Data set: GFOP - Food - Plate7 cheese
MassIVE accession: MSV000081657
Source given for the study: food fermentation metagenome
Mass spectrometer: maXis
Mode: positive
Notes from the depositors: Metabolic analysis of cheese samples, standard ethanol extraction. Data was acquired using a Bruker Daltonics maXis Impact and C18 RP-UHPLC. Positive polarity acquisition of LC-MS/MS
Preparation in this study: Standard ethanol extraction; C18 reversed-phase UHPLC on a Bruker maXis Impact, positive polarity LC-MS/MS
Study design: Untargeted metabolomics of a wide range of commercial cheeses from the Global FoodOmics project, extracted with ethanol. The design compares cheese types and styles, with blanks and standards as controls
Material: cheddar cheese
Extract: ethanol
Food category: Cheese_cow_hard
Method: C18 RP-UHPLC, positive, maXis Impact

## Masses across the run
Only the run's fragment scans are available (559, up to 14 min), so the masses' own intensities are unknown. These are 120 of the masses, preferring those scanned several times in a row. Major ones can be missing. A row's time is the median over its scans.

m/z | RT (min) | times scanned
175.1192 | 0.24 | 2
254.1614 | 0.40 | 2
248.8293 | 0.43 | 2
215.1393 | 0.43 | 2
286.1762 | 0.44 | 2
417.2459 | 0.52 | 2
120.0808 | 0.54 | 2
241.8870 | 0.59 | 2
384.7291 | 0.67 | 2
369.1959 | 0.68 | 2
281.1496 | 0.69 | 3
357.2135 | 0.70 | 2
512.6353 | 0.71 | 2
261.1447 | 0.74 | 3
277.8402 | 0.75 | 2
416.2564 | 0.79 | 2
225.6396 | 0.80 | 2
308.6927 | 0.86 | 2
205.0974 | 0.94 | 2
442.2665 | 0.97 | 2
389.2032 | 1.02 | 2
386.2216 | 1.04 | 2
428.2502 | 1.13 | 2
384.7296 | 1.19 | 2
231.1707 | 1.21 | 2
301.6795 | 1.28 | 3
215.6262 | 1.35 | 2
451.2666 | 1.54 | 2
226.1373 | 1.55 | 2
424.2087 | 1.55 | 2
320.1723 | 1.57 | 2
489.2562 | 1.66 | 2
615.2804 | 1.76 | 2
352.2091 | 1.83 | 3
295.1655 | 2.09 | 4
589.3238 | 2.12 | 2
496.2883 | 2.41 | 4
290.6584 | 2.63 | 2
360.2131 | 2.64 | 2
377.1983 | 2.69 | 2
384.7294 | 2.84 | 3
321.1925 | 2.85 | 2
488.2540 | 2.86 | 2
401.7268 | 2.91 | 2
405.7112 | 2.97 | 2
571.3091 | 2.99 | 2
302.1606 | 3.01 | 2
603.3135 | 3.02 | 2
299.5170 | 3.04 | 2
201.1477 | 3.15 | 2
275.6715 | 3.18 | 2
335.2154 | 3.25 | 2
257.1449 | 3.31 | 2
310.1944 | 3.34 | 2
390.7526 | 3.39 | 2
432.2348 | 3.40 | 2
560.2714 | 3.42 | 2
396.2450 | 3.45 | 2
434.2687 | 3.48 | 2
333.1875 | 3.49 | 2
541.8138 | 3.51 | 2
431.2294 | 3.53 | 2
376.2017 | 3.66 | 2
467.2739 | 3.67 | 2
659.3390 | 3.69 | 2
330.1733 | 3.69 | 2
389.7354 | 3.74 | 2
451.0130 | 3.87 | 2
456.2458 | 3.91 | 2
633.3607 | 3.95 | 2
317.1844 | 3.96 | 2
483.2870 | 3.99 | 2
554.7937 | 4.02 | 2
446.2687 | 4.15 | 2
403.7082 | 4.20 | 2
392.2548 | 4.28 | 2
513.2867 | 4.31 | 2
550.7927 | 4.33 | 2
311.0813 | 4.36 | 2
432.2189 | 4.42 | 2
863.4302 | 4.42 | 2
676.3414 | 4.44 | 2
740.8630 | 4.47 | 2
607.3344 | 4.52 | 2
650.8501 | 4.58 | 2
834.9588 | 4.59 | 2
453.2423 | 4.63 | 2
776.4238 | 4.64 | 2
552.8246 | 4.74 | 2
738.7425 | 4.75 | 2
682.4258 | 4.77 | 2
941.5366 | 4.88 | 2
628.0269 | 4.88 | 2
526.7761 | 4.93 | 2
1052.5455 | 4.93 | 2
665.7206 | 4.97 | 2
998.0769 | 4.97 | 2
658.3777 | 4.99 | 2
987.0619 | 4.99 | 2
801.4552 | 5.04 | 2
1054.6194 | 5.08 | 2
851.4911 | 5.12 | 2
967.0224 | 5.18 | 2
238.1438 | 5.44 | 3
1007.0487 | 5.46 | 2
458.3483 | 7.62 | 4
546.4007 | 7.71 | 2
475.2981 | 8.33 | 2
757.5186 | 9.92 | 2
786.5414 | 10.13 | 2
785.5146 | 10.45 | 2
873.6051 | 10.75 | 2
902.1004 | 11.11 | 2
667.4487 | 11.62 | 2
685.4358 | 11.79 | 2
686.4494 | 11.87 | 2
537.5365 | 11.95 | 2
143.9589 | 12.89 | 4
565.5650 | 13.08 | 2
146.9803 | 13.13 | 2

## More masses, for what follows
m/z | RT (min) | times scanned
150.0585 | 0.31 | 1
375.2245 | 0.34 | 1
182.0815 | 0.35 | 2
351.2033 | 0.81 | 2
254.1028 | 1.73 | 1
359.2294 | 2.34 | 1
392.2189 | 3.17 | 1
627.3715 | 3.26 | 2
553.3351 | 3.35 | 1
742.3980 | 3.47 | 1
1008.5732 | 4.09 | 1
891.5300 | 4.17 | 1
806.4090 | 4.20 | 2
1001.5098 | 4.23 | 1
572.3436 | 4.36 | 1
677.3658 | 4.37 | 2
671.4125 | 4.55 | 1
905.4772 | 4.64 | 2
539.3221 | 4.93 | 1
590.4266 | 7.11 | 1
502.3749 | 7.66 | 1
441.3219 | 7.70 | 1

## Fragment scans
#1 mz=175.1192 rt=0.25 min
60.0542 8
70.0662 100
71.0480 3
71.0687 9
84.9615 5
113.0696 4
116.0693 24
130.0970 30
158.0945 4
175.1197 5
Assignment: Likely Arginine, NC(N)=NCCCC(N)C(=O)O (C6H14N4O2, [M+H]+).

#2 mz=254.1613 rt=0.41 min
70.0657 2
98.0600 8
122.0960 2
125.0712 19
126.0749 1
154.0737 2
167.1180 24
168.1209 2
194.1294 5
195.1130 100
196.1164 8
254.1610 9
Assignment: Tentatively Verpacamide A, NC(N)=NCCCC1NC(=O)C2CCCN2C1=O or a related isomer (C11H19N5O2, [M+H]+). Estimated probability 0.68. Likely class: Carboxylic acids and derivatives.
Fragment ions: 254.1610 = C11H20N5O2+ precursor | 195.1130 = C10H15N2O2+ | 194.1294 = C10H16N3O+ | 167.1180 = C9H15N2O+ | 125.0712 = C6H9N2O+ | 98.0600 = C5H8NO+

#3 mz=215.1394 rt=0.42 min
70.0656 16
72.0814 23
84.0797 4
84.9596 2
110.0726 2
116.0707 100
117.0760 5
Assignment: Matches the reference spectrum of Valylproline. Formula C10H18N2O3, ion [M+H]+, structure CC(C)C(N)C(=O)N1CCCC1C(=O)O. Regioisomers cannot be ruled out by MS2. (Organic acids and derivatives > Carboxylic acids and derivatives).
Fragment ions: 116.0707 = C5H10NO2+ | 72.0814 = C4H10N+ valine immonium | 70.0656 = C4H8N+ pyrrolinium (proline/pyrrolidine immonium)

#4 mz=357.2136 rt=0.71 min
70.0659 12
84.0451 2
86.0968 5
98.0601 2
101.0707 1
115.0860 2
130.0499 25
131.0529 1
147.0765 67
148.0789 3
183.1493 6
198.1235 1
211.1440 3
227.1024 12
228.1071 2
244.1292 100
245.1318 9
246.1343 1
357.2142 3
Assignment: Tentatively Ile-Pro-Gln, CCC(C)C(N)C(=O)N1CCCC1C(=O)NC(CCC(N)=O)C(=O)O or a related isomer (C16H28N4O5, [M+H]+). Estimated probability 0.53.
Fragment ions: 357.2142 = C16H29N4O5+ precursor | 244.1292 = C10H18N3O4+ | 227.1024 = C10H15N2O4+ | 183.1493 = C10H19N2O+ | 147.0765 = C5H11N2O3+ | 130.0499 = C5H8NO3+ | 86.0968 = C5H12N+ | 70.0659 = C4H8N+
Structure candidates for C16H28N4O5 [M+H]+, most likely first: Ile-Pro-Gln, CCC(C)C(N)C(=O)N1CCCC1C(=O)NC(CCC(N)=O)C(=O)O (38%) | Leu-Pro-Gln, CC(C)CC(N)C(=O)N1CCCC1C(=O)NC(CCC(N)=O)C(=O)O (20%) | none of these (42%)

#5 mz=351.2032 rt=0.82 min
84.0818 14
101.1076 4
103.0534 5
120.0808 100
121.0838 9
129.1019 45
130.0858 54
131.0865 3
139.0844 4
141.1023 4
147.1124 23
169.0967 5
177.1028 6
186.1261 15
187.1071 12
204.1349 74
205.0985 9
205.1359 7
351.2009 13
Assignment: Likely phenylalanylglycyllysine, NCCCCC(NC(=O)CNC(=O)C(N)Cc1ccccc1)C(=O)O or a close isomer (C17H26N4O4, [M+H]+). Estimated probability 0.75. Likely class: Polypeptides.
Fragment ions: 351.2009 = C17H27N4O4+ precursor | 204.1349 = C8H18N3O3+ | 187.1071 = C8H15N2O3+ | 177.1028 = C10H13N2O+ | 169.0967 = C8H13N2O2+ | 147.1124 = C6H15N2O2+ | 130.0858 = C6H12NO2+ | 129.1019 = C6H13N2O+ | 120.0808 = C8H10N+ | 103.0534 = C8H7+ | 101.1076 = C5H13N2+ | 84.0818 = C5H10N+

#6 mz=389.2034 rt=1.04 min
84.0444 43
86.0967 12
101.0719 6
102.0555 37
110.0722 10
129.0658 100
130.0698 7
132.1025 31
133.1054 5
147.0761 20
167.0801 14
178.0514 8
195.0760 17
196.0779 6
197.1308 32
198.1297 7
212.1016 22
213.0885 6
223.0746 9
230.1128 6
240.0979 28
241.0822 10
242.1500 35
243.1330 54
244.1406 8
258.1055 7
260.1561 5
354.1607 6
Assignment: Tentatively Glu-Gln-Leu, CC(C)CC(NC(=O)C(CCC(N)=O)NC(=O)C(N)CCC(=O)O)C(=O)O or a related isomer (C16H28N4O7, [M+H]+). Estimated probability 0.51. Likely class: Carboxylic acids and derivatives.
Fragment ions: 242.1500 = C11H20N3O3+ | 241.0822 = C10H13N2O5+ | 240.0979 = C10H14N3O4+ | 230.1128 = C9H16N3O4+ | 195.0760 = C9H11N2O3+ | 147.0761 = C5H11N2O3+ | 132.1025 = C6H14NO2+ | 129.0658 = C5H9N2O2+ | 102.0555 = C4H8NO2+ | 101.0719 = C4H9N2O+ | 86.0967 = C5H12N+ | 84.0444 = C4H6NO+
Structure candidates for C16H28N4O7 [M+H]+, most likely first: Glu-Gln-Leu, CC(C)CC(NC(=O)C(CCC(N)=O)NC(=O)C(N)CCC(=O)O)C(=O)O (24%) | Glu-Gln-Ile, CCC(C)C(NC(=O)C(CCC(N)=O)NC(=O)C(N)CCC(=O)O)C(=O)O (6%) | Gln-Glu-Leu, CC(C)CC(NC(=O)C(CCC(=O)O)NC(=O)C(N)CCC(N)=O)C(=O)O (3%) | none of these (67%)

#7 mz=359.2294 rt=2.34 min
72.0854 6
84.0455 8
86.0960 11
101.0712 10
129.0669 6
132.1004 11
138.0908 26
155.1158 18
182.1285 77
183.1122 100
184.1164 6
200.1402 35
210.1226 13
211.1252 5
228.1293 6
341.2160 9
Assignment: Tentatively Gln-Val-Leu, CC(C)CC(NC(=O)C(NC(=O)C(N)CCC(N)=O)C(C)C)C(=O)O or a related isomer (C16H30N4O5, [M+H]+). Estimated probability 0.52. Likely class: Carboxylic acids and derivatives.
Fragment ions: 200.1402 = C9H18N3O2+ | 183.1122 = C9H15N2O2+ | 182.1285 = C9H16N3O+ | 138.0908 = C8H12NO+ | 129.0669 = C5H9N2O2+ | 101.0712 = C4H9N2O+ | 86.0960 = C5H12N+
Structure candidates for C16H30N4O5 [M+H]+, most likely first: Gln-Val-Leu, CC(C)CC(NC(=O)C(NC(=O)C(N)CCC(N)=O)C(C)C)C(=O)O (37%) | Gln-Val-Ile, CCC(C)C(NC(=O)C(NC(=O)C(N)CCC(N)=O)C(C)C)C(=O)O (11%) | none of these (52%)

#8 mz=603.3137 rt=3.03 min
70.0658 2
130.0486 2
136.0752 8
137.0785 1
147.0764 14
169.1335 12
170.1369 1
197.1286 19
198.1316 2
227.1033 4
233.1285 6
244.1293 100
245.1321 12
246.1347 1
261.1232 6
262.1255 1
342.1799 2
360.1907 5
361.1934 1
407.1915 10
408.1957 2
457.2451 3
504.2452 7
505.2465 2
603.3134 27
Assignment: Likely CC(C)C(N)C(=O)N1CCCC1C(=O)NC(Cc1ccc(O)cc1)C(=O)N1CCCC1C(=O)NC(CCC(N)=O)C(=O)O or a close isomer (C29H42N6O8, [M+H]+). Estimated probability 0.78. Likely class: Polypeptides.
Fragment ions: 603.3134 = C29H43N6O8+ precursor | 504.2452 = C24H34N5O7+ | 407.1915 = C19H27N4O6+ | 261.1232 = C14H17N2O3+ | 244.1293 = C10H18N3O4+ | 233.1285 = C13H17N2O2+ | 197.1286 = C10H17N2O2+ | 169.1335 = C9H17N2O+ | 147.0764 = C5H11N2O3+ | 136.0752 = C8H10NO+

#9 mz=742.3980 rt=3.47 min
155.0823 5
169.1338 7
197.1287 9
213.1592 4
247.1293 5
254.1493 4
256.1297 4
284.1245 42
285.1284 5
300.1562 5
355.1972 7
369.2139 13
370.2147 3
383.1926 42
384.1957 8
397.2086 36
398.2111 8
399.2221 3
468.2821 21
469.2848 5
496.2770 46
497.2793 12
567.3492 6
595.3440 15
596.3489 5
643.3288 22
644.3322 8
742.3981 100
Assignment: Tentatively CCC(C)C(NC(=O)C(CCC(=O)O)NC(=O)CNC(=O)C1CCCN1C(=O)C(N)C(C)C)C(=O)NC(C(=O)NC(CCC(=O)O)C(=O)O)C(C)C or a related isomer (C33H55N7O12, [M+H]+). Estimated probability 0.62.
Fragment ions: 742.3981 = C33H56N7O12+ precursor | 643.3288 = C28H47N6O11+ | 399.2221 = C17H35O10+ | 397.2086 = C18H29N4O6+ | 369.2139 = C17H29N4O5+ | 254.1493 = C12H20N3O3+ | 213.1592 = C11H21N2O2+ | 197.1287 = C10H17N2O2+ | 169.1338 = C9H17N2O+ | 155.0823 = C7H11N2O2+

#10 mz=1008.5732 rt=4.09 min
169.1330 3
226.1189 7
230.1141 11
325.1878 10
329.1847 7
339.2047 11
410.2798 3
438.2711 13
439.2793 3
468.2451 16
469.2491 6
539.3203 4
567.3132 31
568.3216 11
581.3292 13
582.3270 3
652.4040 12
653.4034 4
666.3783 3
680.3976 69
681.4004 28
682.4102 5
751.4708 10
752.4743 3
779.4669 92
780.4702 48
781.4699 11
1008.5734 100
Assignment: Tentatively CCC(C)C(NC(=O)C(CCC(=O)O)NC(=O)C(CC(C)C)NC(=O)C(CCC(N)=O)NC(=O)C1CCCN1C(=O)C(N)C(C)C)C(=O)NC(C(=O)N1CCCC1C(=O)NC(CC(N)=O)C(=O)O)C(C)C or a related isomer (C46H77N11O14, [M+H]+). Estimated probability 0.64.
Fragment ions: 1008.5734 = C46H78N11O14+ precursor | 339.2047 = C17H23N8+ | 226.1189 = C10H16N3O3+

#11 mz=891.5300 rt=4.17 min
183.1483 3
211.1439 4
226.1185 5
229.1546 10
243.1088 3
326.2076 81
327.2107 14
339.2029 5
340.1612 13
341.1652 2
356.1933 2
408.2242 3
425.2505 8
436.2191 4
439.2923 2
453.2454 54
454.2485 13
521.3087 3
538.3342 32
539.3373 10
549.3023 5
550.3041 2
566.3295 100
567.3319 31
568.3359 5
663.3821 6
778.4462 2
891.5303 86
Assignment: Tentatively CCC(C)C(NC(=O)C(CC(N)=O)NC(=O)C(CCC(N)=O)NC(=O)C1CCCN1C(=O)C(N)CC(C)C)C(=O)N1CCCC1C(=O)N1CCCC1C(=O)NC(CC(C)C)C(=O)O or a related isomer (C42H70N10O11, [M+H]+). Estimated probability 0.51.
Fragment ions: 891.5303 = C42H71N10O11+ precursor | 663.3821 = C31H51N8O8+ | 326.2076 = C16H28N3O4+ | 229.1546 = C11H21N2O3+ | 226.1185 = C10H16N3O3+
Structure candidates for C42H70N10O11 [M+H]+, most likely first: CCC(C)C(NC(=O)C(CC(N)=O)NC(=O)C(CCC(N)=O)NC(=O)C1CCCN1C(=O)C(N)CC(C)C)C(=O)N1CCCC1C(=O)N1CCCC1C(=O)NC(CC(C)C)C(=O)O (13%) | none of these (87%)

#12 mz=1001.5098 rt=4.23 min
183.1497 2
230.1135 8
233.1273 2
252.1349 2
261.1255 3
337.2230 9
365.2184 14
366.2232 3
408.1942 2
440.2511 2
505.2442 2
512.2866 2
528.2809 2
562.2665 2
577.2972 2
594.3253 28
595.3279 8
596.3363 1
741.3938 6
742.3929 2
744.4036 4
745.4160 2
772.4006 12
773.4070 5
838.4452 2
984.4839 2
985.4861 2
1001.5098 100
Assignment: Tentatively CCC(C)C(NC(=O)C1CCCN1C(=O)CNC(=O)C1CCCN1C(=O)C(Cc1ccccc1)NC(=O)C1CCCN1C(=O)C(N)Cc1ccc(O)cc1)C(=O)N1CCCC1C(=O)NC(CC(N)=O)C(=O)O or a related isomer (C50H68N10O12, [M+H]+). Estimated probability 0.51. Likely class: Carboxylic acids and derivatives.
Fragment ions: 1001.5098 = C50H69N10O12+ precursor | 984.4839 = C50H66N9O12+ | 838.4452 = C41H60N9O10+ | 261.1255 = C17H15N3+• | 252.1349 = C12H18N3O3+ | 230.1135 = C9H16N3O4+ | 183.1497 = C10H19N2O+
Structure candidates for C50H68N10O12 [M+H]+, most likely first: CCC(C)C(NC(=O)C1CCCN1C(=O)CNC(=O)C1CCCN1C(=O)C(Cc1ccccc1)NC(=O)C1CCCN1C(=O)C(N)Cc1ccc(O)cc1)C(=O)N1CCCC1C(=O)NC(CC(N)=O)C(=O)O (38%) | none of these (62%)

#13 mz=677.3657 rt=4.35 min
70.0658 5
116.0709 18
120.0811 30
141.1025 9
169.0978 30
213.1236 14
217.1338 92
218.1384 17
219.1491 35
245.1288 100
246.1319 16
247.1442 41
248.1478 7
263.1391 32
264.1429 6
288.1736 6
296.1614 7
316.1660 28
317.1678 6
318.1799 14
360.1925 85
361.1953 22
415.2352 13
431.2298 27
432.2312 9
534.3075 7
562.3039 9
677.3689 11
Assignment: Likely CC(NC(=O)C(NC(=O)C(N)Cc1ccccc1)C(C)C)C(=O)N1CCCC1C(=O)NC(Cc1ccccc1)C(=O)N1CCCC1C(=O)O or a close isomer (C36H48N6O7, [M+H]+). Estimated probability 0.76. Likely class: Polypeptides.
Fragment ions: 677.3689 = C36H49N6O7+ precursor | 534.3075 = C30H40N5O4+ | 431.2298 = C22H31N4O5+ | 360.1925 = C19H26N3O4+ | 318.1799 = C15H22N6O2+• | 316.1660 = C17H22N3O3+ | 296.1614 = C14H22N3O4+ | 263.1391 = C14H19N2O3+ | 247.1442 = C14H19N2O2+ | 245.1288 = C14H17N2O2+ | 219.1491 = C13H19N2O+ | 217.1338 = C13H17N2O+ | 213.1236 = C10H17N2O3+ | 169.0978 = C8H13N2O2+ | 141.1025 = C7H13N2O+ | 120.0811 = C8H10N+ | 116.0709 = C5H10NO2+ | 70.0658 = C4H8N+

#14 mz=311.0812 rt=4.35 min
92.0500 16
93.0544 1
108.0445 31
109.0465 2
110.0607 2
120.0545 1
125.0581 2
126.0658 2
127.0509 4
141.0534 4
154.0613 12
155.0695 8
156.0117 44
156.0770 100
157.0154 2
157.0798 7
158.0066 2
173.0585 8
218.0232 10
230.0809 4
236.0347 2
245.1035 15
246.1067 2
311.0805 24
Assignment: Likely Sulfadimethoxine, COc1cc(NS(=O)(=O)c2ccc(N)cc2)nc(OC)n1 (C12H14N4O4S, [M+H]+). Estimated probability 0.79. Likely class: Benzene and substituted derivatives.
Fragment ions: 311.0805 = C12H15N4O4S+ precursor | 245.1035 = C12H13N4O2+ | 218.0232 = C6H8N3O4S+ | 156.0770 = C6H10N3O2+ | 156.0117 = C6H6NO2S+ | 155.0695 = C8H11O3+ | 154.0613 = C6H8N3O2+ | 108.0445 = C6H6NO+ | 92.0500 = C6H6N+
Structure candidates for C12H14N4O4S [M+H]+, most likely first: Sulfadimethoxine, COc1cc(NS(=O)(=O)c2ccc(N)cc2)nc(OC)n1 (79%) | sulphamoprine, COc1cc(OC)nc(NS(=O)(=O)c2ccc(N)cc2)n1 (9%) | Sulfadoxine, COc1ncnc(NS(=O)(=O)c2ccc(N)cc2)c1OC (5%) | none of these (7%)

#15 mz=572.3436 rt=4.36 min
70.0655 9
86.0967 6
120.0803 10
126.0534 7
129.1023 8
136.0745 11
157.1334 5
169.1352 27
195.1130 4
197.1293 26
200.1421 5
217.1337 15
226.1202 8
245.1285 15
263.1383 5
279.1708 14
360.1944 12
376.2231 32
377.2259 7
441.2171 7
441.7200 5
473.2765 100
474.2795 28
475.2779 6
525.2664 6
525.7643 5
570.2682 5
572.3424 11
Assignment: Tentatively CC(C)CC(NC(=O)C(Cc1ccccc1)NC(=O)C1CCCN1C(=O)C1CCCN1C(=O)C(N)C(C)C)C(=O)O or a related isomer (C30H45N5O6, [M+H]+). Estimated probability 0.53.
Fragment ions: 572.3424 = C30H46N5O6+ precursor | 473.2765 = C25H37N4O5+ | 376.2231 = C20H30N3O4+ | 360.1944 = C21H28O5+• | 279.1708 = C15H23N2O3+ | 263.1383 = C14H19N2O3+ | 245.1285 = C14H17N2O2+ | 217.1337 = C13H17N2O+ | 197.1293 = C10H17N2O2+ | 195.1130 = C10H15N2O2+ | 157.1334 = C8H17N2O+ | 136.0745 = C6H8N4+• | 129.1023 = C6H13N2O+ | 120.0803 = C8H10N+ | 86.0967 = C5H12N+ | 70.0655 = C4H8N+

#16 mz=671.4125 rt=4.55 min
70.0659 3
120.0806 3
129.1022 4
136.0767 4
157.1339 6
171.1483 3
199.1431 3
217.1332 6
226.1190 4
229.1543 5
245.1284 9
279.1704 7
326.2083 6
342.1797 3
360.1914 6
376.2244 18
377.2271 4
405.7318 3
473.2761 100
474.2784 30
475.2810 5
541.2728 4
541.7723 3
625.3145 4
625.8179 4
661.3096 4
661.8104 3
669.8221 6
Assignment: Tentatively CC(C)CC(NC(=O)C(Cc1ccccc1)NC(=O)C1CCCN1C(=O)C1CCCN1C(=O)C(NC(=O)C(N)C(C)C)C(C)C)C(=O)O or a related isomer (C35H54N6O7, [M+H]+). Estimated probability 0.50.
Fragment ions: 473.2761 = C25H37N4O5+ | 360.1914 = C19H26N3O4+ | 326.2083 = C16H28N3O4+ | 279.1704 = C15H23N2O3+ | 245.1284 = C14H17N2O2+ | 229.1543 = C11H21N2O3+ | 217.1332 = C13H17N2O+ | 157.1339 = C8H17N2O+ | 136.0767 = C8H10NO+
Structure candidates for C35H54N6O7 [M+H]+, most likely first: CC(C)CC(NC(=O)C(Cc1ccccc1)NC(=O)C1CCCN1C(=O)C1CCCN1C(=O)C(NC(=O)C(N)C(C)C)C(C)C)C(=O)O (25%) | CCC(C)C(NC(=O)C(Cc1ccccc1)NC(=O)C1CCCN1C(=O)C1CCCN1C(=O)C(NC(=O)C(N)C(C)C)C(C)C)C(=O)O (in silico) (4%) | none of these (71%)

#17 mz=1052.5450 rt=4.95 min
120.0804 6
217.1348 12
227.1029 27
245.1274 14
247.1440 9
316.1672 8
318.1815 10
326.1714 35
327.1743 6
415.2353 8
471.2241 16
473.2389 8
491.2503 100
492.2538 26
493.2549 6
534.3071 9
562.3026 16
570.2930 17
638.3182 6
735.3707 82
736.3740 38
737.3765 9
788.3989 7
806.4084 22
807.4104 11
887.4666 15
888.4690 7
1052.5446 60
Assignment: Tentatively CC(NC(=O)C(NC(=O)C(N)Cc1ccccc1)C(C)C)C(=O)N1CCCC1C(=O)NC(Cc1ccccc1)C(=O)N1CCCC1C(=O)NC(CCC(=O)O)C(=O)NC(C(=O)NC(Cc1ccccc1)C(=O)O)C(C)C or a related isomer (C55H73N9O12, [M+H]+). Estimated probability 0.67. Likely class: Carboxylic acids and derivatives.
Fragment ions: 1052.5446 = C55H74N9O12+ precursor | 318.1815 = C17H24N3O3+ | 247.1440 = C14H19N2O2+ | 245.1274 = C12H15N5O+• | 227.1029 = C10H15N2O4+ | 120.0804 = C8H10N+

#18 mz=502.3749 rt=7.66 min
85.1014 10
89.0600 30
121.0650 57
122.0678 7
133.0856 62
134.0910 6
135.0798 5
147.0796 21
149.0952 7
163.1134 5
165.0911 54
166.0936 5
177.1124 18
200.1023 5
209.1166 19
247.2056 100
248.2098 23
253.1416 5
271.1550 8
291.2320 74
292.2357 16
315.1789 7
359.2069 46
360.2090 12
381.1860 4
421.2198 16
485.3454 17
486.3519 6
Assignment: Tentatively CCCCCCCCCc1ccc(OCCOCCOCCOCCOCCOCCO)cc1 or a related isomer (C27H48O7, [M+NH4]+). Estimated probability 0.51. Likely class: Benzene and substituted derivatives.
Fragment ions: 359.2069 = C18H31O7+ | 271.1550 = C14H23O5+ | 247.2056 = C17H27O+ | 209.1166 = C12H17O3+ | 165.0911 = C10H13O2+ | 149.0952 = C10H13O+ | 147.0796 = C10H11O+ | 135.0798 = C9H11O+ | 121.0650 = C8H9O+ | 85.1014 = C6H13+
Structure candidates for C27H48O7 [M+NH4]+, most likely first: CCCCCCCCCc1ccc(OCCOCCOCCOCCOCCOCCO)cc1 (37%) | CCCCCCC(C)(C)c1ccc(OCCOCCOCCOCCOCCOCCO)cc1 (29%) | CCC(C)CCC(CC)c1ccc(OCCOCCOCCOCCOCCOCCO)cc1 (4%) | none of these (30%)

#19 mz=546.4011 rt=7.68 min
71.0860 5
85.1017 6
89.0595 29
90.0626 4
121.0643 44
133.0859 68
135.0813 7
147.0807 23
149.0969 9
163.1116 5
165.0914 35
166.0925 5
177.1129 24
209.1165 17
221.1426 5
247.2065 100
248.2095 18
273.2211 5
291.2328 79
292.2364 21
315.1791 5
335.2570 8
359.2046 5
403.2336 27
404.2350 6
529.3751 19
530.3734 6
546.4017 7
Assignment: Tentatively CCCCCCCCCc1ccc(OCCOCCOCCOCCOCCOCCOCCO)cc1 or a related isomer (C29H52O8, [M+NH4]+). Estimated probability 0.52.
Fragment ions: 546.4017 = C29H56NO8+ precursor | 529.3751 = C29H53O8+ | 403.2336 = C20H35O8+ | 315.1791 = C16H27O6+ | 291.2328 = C19H31O2+ | 273.2211 = C19H29O+ | 247.2065 = C17H27O+ | 209.1165 = C12H17O3+ | 165.0914 = C10H13O2+ | 163.1116 = C11H15O+ | 149.0969 = C10H13O+ | 147.0807 = C10H11O+ | 135.0813 = C9H11O+ | 121.0643 = C8H9O+ | 85.1017 = C6H13+ | 71.0860 = C5H11+
Structure candidates for C29H52O8 [M+NH4]+, most likely first: CCCCCCCCCc1ccc(OCCOCCOCCOCCOCCOCCOCCO)cc1 (22%) | CCCCCCC(C)(C)c1ccc(OCCOCCOCCOCCOCCOCCOCCO)cc1 (18%) | none of these (60%)

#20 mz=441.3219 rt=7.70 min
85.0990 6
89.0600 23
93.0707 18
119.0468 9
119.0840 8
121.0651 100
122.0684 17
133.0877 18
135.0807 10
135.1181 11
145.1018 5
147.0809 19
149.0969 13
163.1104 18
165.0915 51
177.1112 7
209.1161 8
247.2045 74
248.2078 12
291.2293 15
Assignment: Tentatively CCCCCCCCCc1ccc(OCCOCCOCCOCCOCCO)cc1 or a related isomer (C25H44O6, [M+H]+). Estimated probability 0.52. Likely class: Phenol ethers.
Fragment ions: 165.0915 = C10H13O2+ | 149.0969 = C10H13O+ | 147.0809 = C10H11O+ | 145.1018 = C11H13+ | 135.0807 = C9H11O+ | 121.0651 = C8H9O+ | 93.0707 = C7H9+
Structure candidates for C25H44O6 [M+H]+, most likely first: CCCCCCCCCc1ccc(OCCOCCOCCOCCOCCO)cc1 (21%) | CCCCCCC(C)(C)c1ccc(OCCOCCOCCOCCOCCO)cc1 (9%) | CCC(C)CCC(CC)c1ccc(OCCOCCOCCOCCOCCO)cc1 (4%) | none of these (66%)

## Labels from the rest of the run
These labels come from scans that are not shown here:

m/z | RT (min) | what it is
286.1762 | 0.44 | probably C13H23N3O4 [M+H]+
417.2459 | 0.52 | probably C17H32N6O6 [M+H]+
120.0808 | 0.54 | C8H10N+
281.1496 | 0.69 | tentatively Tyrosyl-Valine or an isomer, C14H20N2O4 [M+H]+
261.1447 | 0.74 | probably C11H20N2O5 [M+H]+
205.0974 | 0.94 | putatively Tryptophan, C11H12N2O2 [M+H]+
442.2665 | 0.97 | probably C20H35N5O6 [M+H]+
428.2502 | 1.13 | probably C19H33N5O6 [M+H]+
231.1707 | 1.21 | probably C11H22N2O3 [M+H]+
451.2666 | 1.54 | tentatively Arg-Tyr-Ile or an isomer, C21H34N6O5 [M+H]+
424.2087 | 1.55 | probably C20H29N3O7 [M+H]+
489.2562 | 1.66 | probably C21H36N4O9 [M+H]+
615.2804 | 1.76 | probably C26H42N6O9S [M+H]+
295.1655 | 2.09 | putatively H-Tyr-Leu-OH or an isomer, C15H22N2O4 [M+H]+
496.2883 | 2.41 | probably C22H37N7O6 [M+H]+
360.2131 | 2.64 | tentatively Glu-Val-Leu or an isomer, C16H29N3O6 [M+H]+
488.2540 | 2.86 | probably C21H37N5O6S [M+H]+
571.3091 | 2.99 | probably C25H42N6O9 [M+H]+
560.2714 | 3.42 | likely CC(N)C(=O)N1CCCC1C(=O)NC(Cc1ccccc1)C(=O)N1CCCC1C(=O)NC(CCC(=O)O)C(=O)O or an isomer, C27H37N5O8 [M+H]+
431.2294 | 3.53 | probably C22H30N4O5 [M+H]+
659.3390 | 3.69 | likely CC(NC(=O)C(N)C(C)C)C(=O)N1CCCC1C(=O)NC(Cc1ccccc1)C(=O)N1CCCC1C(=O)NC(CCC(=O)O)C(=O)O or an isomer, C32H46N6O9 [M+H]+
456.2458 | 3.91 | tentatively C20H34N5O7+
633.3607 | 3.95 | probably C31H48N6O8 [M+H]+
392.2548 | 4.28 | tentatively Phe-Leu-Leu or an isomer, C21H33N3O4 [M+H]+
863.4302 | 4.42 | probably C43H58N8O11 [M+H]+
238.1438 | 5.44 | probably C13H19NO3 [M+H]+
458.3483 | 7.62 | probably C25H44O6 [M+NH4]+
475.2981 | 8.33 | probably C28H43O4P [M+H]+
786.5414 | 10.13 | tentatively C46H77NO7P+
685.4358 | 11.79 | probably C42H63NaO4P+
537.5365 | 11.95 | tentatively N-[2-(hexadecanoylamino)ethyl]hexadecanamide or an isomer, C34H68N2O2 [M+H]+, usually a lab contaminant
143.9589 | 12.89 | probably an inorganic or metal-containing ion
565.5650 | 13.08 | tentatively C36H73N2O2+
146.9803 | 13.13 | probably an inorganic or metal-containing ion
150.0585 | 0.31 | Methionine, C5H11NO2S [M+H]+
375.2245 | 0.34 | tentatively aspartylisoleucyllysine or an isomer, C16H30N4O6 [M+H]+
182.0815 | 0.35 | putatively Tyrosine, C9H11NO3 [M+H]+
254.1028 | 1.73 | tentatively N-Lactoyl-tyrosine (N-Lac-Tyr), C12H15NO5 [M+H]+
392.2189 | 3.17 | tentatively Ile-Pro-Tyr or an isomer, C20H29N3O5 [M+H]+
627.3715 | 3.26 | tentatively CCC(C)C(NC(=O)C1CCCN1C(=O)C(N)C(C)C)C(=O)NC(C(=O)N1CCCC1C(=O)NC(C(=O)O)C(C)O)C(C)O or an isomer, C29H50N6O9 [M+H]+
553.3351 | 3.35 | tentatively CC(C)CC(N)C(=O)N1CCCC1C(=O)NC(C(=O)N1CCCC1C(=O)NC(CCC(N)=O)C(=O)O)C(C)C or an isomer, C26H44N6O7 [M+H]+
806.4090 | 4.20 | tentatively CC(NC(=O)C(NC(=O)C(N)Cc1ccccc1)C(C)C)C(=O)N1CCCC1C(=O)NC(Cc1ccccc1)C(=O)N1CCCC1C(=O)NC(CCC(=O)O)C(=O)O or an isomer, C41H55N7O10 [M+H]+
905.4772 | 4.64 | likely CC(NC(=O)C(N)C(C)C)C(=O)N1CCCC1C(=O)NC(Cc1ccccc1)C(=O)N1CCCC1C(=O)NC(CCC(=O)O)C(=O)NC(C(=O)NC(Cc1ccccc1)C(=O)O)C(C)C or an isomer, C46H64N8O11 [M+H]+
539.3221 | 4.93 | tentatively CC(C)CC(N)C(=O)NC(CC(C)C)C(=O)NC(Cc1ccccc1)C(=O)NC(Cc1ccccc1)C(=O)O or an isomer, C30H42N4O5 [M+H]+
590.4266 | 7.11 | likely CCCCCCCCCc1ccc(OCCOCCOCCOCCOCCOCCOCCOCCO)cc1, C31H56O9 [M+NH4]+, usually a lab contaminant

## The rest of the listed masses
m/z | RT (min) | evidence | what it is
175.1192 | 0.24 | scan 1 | likely Arginine, C6H14N4O2 [M+H]+
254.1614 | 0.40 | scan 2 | tentatively Verpacamide A or an isomer, C11H19N5O2 [M+H]+
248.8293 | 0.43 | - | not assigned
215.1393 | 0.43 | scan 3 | putatively Valylproline, C10H18N2O3 [M+H]+
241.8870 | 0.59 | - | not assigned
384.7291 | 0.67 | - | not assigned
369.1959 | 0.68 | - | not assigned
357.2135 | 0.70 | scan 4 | tentatively Ile-Pro-Gln or an isomer, C16H28N4O5 [M+H]+
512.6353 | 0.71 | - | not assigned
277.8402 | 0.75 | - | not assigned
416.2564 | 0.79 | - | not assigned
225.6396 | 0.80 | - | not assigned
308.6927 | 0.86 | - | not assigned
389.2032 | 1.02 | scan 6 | tentatively Glu-Gln-Leu or an isomer, C16H28N4O7 [M+H]+
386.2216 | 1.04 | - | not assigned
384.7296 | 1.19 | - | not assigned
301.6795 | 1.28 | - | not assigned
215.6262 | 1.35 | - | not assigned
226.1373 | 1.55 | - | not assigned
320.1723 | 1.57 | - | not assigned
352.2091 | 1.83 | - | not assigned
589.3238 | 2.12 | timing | probably [2M+H]+ of the molecule that gives 295.1655 (putatively H-Tyr-Leu-OH or an isomer)
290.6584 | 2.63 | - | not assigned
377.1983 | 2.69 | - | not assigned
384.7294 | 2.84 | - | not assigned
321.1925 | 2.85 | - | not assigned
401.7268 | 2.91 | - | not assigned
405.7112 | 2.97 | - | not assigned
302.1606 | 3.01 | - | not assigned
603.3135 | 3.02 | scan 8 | likely CC(C)C(N)C(=O)N1CCCC1C(=O)NC(Cc1ccc(O)cc1)C(=O)N1CCCC1C(=O)NC(CCC(N)=O)C(=O)O or an isomer, C29H42N6O8 [M+H]+
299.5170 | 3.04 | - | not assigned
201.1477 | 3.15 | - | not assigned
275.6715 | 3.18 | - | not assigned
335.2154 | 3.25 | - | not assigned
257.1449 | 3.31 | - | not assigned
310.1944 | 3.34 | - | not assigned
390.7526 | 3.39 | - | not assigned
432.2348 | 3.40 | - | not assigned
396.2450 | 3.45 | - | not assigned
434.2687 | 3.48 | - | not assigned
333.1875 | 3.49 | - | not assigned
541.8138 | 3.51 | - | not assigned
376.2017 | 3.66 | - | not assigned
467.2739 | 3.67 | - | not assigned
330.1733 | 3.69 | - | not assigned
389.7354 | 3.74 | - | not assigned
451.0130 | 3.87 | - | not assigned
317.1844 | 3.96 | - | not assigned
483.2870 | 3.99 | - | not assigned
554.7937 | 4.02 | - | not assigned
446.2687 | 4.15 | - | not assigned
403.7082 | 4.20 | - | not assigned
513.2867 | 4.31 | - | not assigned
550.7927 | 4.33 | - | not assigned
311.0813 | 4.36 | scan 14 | likely Sulfadimethoxine, C12H14N4O4S [M+H]+, often an added standard
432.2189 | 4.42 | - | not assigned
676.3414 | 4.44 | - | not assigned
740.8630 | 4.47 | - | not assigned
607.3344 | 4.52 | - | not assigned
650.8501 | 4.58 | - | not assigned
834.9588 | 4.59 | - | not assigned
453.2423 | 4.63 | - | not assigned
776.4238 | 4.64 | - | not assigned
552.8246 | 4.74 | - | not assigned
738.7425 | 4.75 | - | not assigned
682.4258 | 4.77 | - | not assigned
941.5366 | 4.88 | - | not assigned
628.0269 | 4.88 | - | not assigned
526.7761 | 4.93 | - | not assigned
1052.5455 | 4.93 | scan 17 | tentatively CC(NC(=O)C(NC(=O)C(N)Cc1ccccc1)C(C)C)C(=O)N1CCCC1C(=O)NC(Cc1ccccc1)C(=O)N1CCCC1C(=O)NC(CCC(=O)O)C(=O)NC(C(=O)NC(Cc1ccccc1)C(=O)O)C(C)C or an isomer, C55H73N9O12 [M+H]+
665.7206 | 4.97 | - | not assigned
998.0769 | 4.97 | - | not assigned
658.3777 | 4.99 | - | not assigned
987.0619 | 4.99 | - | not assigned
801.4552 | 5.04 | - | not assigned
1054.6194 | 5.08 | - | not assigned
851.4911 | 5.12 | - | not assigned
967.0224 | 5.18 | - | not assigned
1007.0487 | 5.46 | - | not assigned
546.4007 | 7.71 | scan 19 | tentatively CCCCCCCCCc1ccc(OCCOCCOCCOCCOCCOCCOCCO)cc1 or an isomer, C29H52O8 [M+NH4]+, usually a lab contaminant
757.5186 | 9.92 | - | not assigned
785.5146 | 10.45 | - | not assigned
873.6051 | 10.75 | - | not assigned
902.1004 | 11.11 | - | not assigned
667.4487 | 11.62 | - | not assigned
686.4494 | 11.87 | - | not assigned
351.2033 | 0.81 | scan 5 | likely phenylalanylglycyllysine or an isomer, C17H26N4O4 [M+H]+
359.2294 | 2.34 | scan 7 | tentatively Gln-Val-Leu or an isomer, C16H30N4O5 [M+H]+
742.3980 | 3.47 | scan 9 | tentatively CCC(C)C(NC(=O)C(CCC(=O)O)NC(=O)CNC(=O)C1CCCN1C(=O)C(N)C(C)C)C(=O)NC(C(=O)NC(CCC(=O)O)C(=O)O)C(C)C or an isomer, C33H55N7O12 [M+H]+
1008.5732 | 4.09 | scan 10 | tentatively CCC(C)C(NC(=O)C(CCC(=O)O)NC(=O)C(CC(C)C)NC(=O)C(CCC(N)=O)NC(=O)C1CCCN1C(=O)C(N)C(C)C)C(=O)NC(C(=O)N1CCCC1C(=O)NC(CC(N)=O)C(=O)O)C(C)C or an isomer, C46H77N11O14 [M+H]+
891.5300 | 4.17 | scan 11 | tentatively CCC(C)C(NC(=O)C(CC(N)=O)NC(=O)C(CCC(N)=O)NC(=O)C1CCCN1C(=O)C(N)CC(C)C)C(=O)N1CCCC1C(=O)N1CCCC1C(=O)NC(CC(C)C)C(=O)O or an isomer, C42H70N10O11 [M+H]+
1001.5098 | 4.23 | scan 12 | tentatively CCC(C)C(NC(=O)C1CCCN1C(=O)CNC(=O)C1CCCN1C(=O)C(Cc1ccccc1)NC(=O)C1CCCN1C(=O)C(N)Cc1ccc(O)cc1)C(=O)N1CCCC1C(=O)NC(CC(N)=O)C(=O)O or an isomer, C50H68N10O12 [M+H]+
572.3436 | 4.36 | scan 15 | tentatively CC(C)CC(NC(=O)C(Cc1ccccc1)NC(=O)C1CCCN1C(=O)C1CCCN1C(=O)C(N)C(C)C)C(=O)O or an isomer, C30H45N5O6 [M+H]+
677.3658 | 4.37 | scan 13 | likely CC(NC(=O)C(NC(=O)C(N)Cc1ccccc1)C(C)C)C(=O)N1CCCC1C(=O)NC(Cc1ccccc1)C(=O)N1CCCC1C(=O)O or an isomer, C36H48N6O7 [M+H]+
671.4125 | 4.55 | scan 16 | tentatively CC(C)CC(NC(=O)C(Cc1ccccc1)NC(=O)C1CCCN1C(=O)C1CCCN1C(=O)C(NC(=O)C(N)C(C)C)C(C)C)C(=O)O or an isomer, C35H54N6O7 [M+H]+
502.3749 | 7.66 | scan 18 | tentatively CCCCCCCCCc1ccc(OCCOCCOCCOCCOCCOCCO)cc1 or an isomer, C27H48O7 [M+NH4]+, usually a lab contaminant
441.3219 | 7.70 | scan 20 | tentatively CCCCCCCCCc1ccc(OCCOCCOCCOCCOCCO)cc1 or an isomer, C25H44O6 [M+H]+, usually a lab contaminant

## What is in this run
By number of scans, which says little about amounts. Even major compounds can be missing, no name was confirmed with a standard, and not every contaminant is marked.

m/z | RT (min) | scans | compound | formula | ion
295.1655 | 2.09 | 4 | putatively H-Tyr-Leu-OH or an isomer | C15H22N2O4 | [M+H]+
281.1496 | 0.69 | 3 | tentatively Tyrosyl-Valine or an isomer | C14H20N2O4 | [M+H]+
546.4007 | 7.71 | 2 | tentatively CCCCCCCCCc1ccc(OCCOCCOCCOCCOCCOCCOCCO)cc1 or an isomer, usually a lab contaminant | C29H52O8 | [M+NH4]+
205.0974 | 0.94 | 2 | putatively Tryptophan | C11H12N2O2 | [M+H]+
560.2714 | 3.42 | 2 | likely CC(N)C(=O)N1CCCC1C(=O)NC(Cc1ccccc1)C(=O)N1CCCC1C(=O)NC(CCC(=O)O)C(=O)O or an isomer | C27H37N5O8 | [M+H]+
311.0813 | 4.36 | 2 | likely Sulfadimethoxine, often an added standard | C12H14N4O4S | [M+H]+
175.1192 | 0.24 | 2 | likely Arginine | C6H14N4O2 | [M+H]+
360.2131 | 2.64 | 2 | tentatively Glu-Val-Leu or an isomer | C16H29N3O6 | [M+H]+
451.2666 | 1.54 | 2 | tentatively Arg-Tyr-Ile or an isomer | C21H34N6O5 | [M+H]+
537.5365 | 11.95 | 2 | tentatively N-[2-(hexadecanoylamino)ethyl]hexadecanamide or an isomer, usually a lab contaminant | C34H68N2O2 | [M+H]+
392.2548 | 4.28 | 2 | tentatively Phe-Leu-Leu or an isomer | C21H33N3O4 | [M+H]+
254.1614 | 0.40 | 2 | tentatively Verpacamide A or an isomer | C11H19N5O2 | [M+H]+
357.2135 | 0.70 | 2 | tentatively Ile-Pro-Gln or an isomer | C16H28N4O5 | [M+H]+
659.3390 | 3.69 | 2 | likely CC(NC(=O)C(N)C(C)C)C(=O)N1CCCC1C(=O)NC(Cc1ccccc1)C(=O)N1CCCC1C(=O)NC(CCC(=O)O)C(=O)O or an isomer | C32H46N6O9 | [M+H]+
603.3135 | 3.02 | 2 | likely CC(C)C(N)C(=O)N1CCCC1C(=O)NC(Cc1ccc(O)cc1)C(=O)N1CCCC1C(=O)NC(CCC(N)=O)C(=O)O or an isomer | C29H42N6O8 | [M+H]+
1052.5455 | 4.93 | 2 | tentatively CC(NC(=O)C(NC(=O)C(N)Cc1ccccc1)C(C)C)C(=O)N1CCCC1C(=O)NC(Cc1ccccc1)C(=O)N1CCCC1C(=O)NC(CCC(=O)O)C(=O)NC(C(=O)NC(Cc1ccccc1)C(=O)O)C(C)C or an isomer | C55H73N9O12 | [M+H]+
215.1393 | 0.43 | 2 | putatively Valylproline | C10H18N2O3 | [M+H]+
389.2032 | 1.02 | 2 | tentatively Glu-Gln-Leu or an isomer | C16H28N4O7 | [M+H]+
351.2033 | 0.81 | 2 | likely phenylalanylglycyllysine or an isomer | C17H26N4O4 | [M+H]+
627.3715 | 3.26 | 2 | tentatively CCC(C)C(NC(=O)C1CCCN1C(=O)C(N)C(C)C)C(=O)NC(C(=O)N1CCCC1C(=O)NC(C(=O)O)C(C)O)C(C)O or an isomer | C29H50N6O9 | [M+H]+
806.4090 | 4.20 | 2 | tentatively CC(NC(=O)C(NC(=O)C(N)Cc1ccccc1)C(C)C)C(=O)N1CCCC1C(=O)NC(Cc1ccccc1)C(=O)N1CCCC1C(=O)NC(CCC(=O)O)C(=O)O or an isomer | C41H55N7O10 | [M+H]+
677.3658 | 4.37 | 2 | likely CC(NC(=O)C(NC(=O)C(N)Cc1ccccc1)C(C)C)C(=O)N1CCCC1C(=O)NC(Cc1ccccc1)C(=O)N1CCCC1C(=O)O or an isomer | C36H48N6O7 | [M+H]+
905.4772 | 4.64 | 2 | likely CC(NC(=O)C(N)C(C)C)C(=O)N1CCCC1C(=O)NC(Cc1ccccc1)C(=O)N1CCCC1C(=O)NC(CCC(=O)O)C(=O)NC(C(=O)NC(Cc1ccccc1)C(=O)O)C(C)C or an isomer | C46H64N8O11 | [M+H]+
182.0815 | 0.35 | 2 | putatively Tyrosine | C9H11NO3 | [M+H]+
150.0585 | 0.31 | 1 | Methionine | C5H11NO2S | [M+H]+
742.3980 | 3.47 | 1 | tentatively CCC(C)C(NC(=O)C(CCC(=O)O)NC(=O)CNC(=O)C1CCCN1C(=O)C(N)C(C)C)C(=O)NC(C(=O)NC(CCC(=O)O)C(=O)O)C(C)C or an isomer | C33H55N7O12 | [M+H]+
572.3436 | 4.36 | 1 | tentatively CC(C)CC(NC(=O)C(Cc1ccccc1)NC(=O)C1CCCN1C(=O)C1CCCN1C(=O)C(N)C(C)C)C(=O)O or an isomer | C30H45N5O6 | [M+H]+
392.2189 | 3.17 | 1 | tentatively Ile-Pro-Tyr or an isomer | C20H29N3O5 | [M+H]+
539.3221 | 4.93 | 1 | tentatively CC(C)CC(N)C(=O)NC(CC(C)C)C(=O)NC(Cc1ccccc1)C(=O)NC(Cc1ccccc1)C(=O)O or an isomer | C30H42N4O5 | [M+H]+
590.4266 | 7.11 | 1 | likely CCCCCCCCCc1ccc(OCCOCCOCCOCCOCCOCCOCCOCCO)cc1, usually a lab contaminant | C31H56O9 | [M+NH4]+
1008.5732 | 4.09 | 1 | tentatively CCC(C)C(NC(=O)C(CCC(=O)O)NC(=O)C(CC(C)C)NC(=O)C(CCC(N)=O)NC(=O)C1CCCN1C(=O)C(N)C(C)C)C(=O)NC(C(=O)N1CCCC1C(=O)NC(CC(N)=O)C(=O)O)C(C)C or an isomer | C46H77N11O14 | [M+H]+
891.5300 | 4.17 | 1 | tentatively CCC(C)C(NC(=O)C(CC(N)=O)NC(=O)C(CCC(N)=O)NC(=O)C1CCCN1C(=O)C(N)CC(C)C)C(=O)N1CCCC1C(=O)N1CCCC1C(=O)NC(CC(C)C)C(=O)O or an isomer | C42H70N10O11 | [M+H]+
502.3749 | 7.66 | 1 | tentatively CCCCCCCCCc1ccc(OCCOCCOCCOCCOCCOCCO)cc1 or an isomer, usually a lab contaminant | C27H48O7 | [M+NH4]+
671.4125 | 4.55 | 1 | tentatively CC(C)CC(NC(=O)C(Cc1ccccc1)NC(=O)C1CCCN1C(=O)C1CCCN1C(=O)C(NC(=O)C(N)C(C)C)C(C)C)C(=O)O or an isomer | C35H54N6O7 | [M+H]+
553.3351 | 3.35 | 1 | tentatively CC(C)CC(N)C(=O)N1CCCC1C(=O)NC(C(=O)N1CCCC1C(=O)NC(CCC(N)=O)C(=O)O)C(C)C or an isomer | C26H44N6O7 | [M+H]+
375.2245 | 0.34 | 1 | tentatively aspartylisoleucyllysine or an isomer | C16H30N4O6 | [M+H]+
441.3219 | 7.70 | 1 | tentatively CCCCCCCCCc1ccc(OCCOCCOCCOCCOCCO)cc1 or an isomer, usually a lab contaminant | C25H44O6 | [M+H]+
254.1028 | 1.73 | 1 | tentatively N-Lactoyl-tyrosine (N-Lac-Tyr) | C12H15NO5 | [M+H]+
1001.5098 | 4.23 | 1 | tentatively CCC(C)C(NC(=O)C1CCCN1C(=O)CNC(=O)C1CCCN1C(=O)C(Cc1ccccc1)NC(=O)C1CCCN1C(=O)C(N)Cc1ccc(O)cc1)C(=O)N1CCCC1C(=O)NC(CC(N)=O)C(=O)O or an isomer | C50H68N10O12 | [M+H]+
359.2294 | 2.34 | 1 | tentatively Gln-Val-Leu or an isomer | C16H30N4O5 | [M+H]+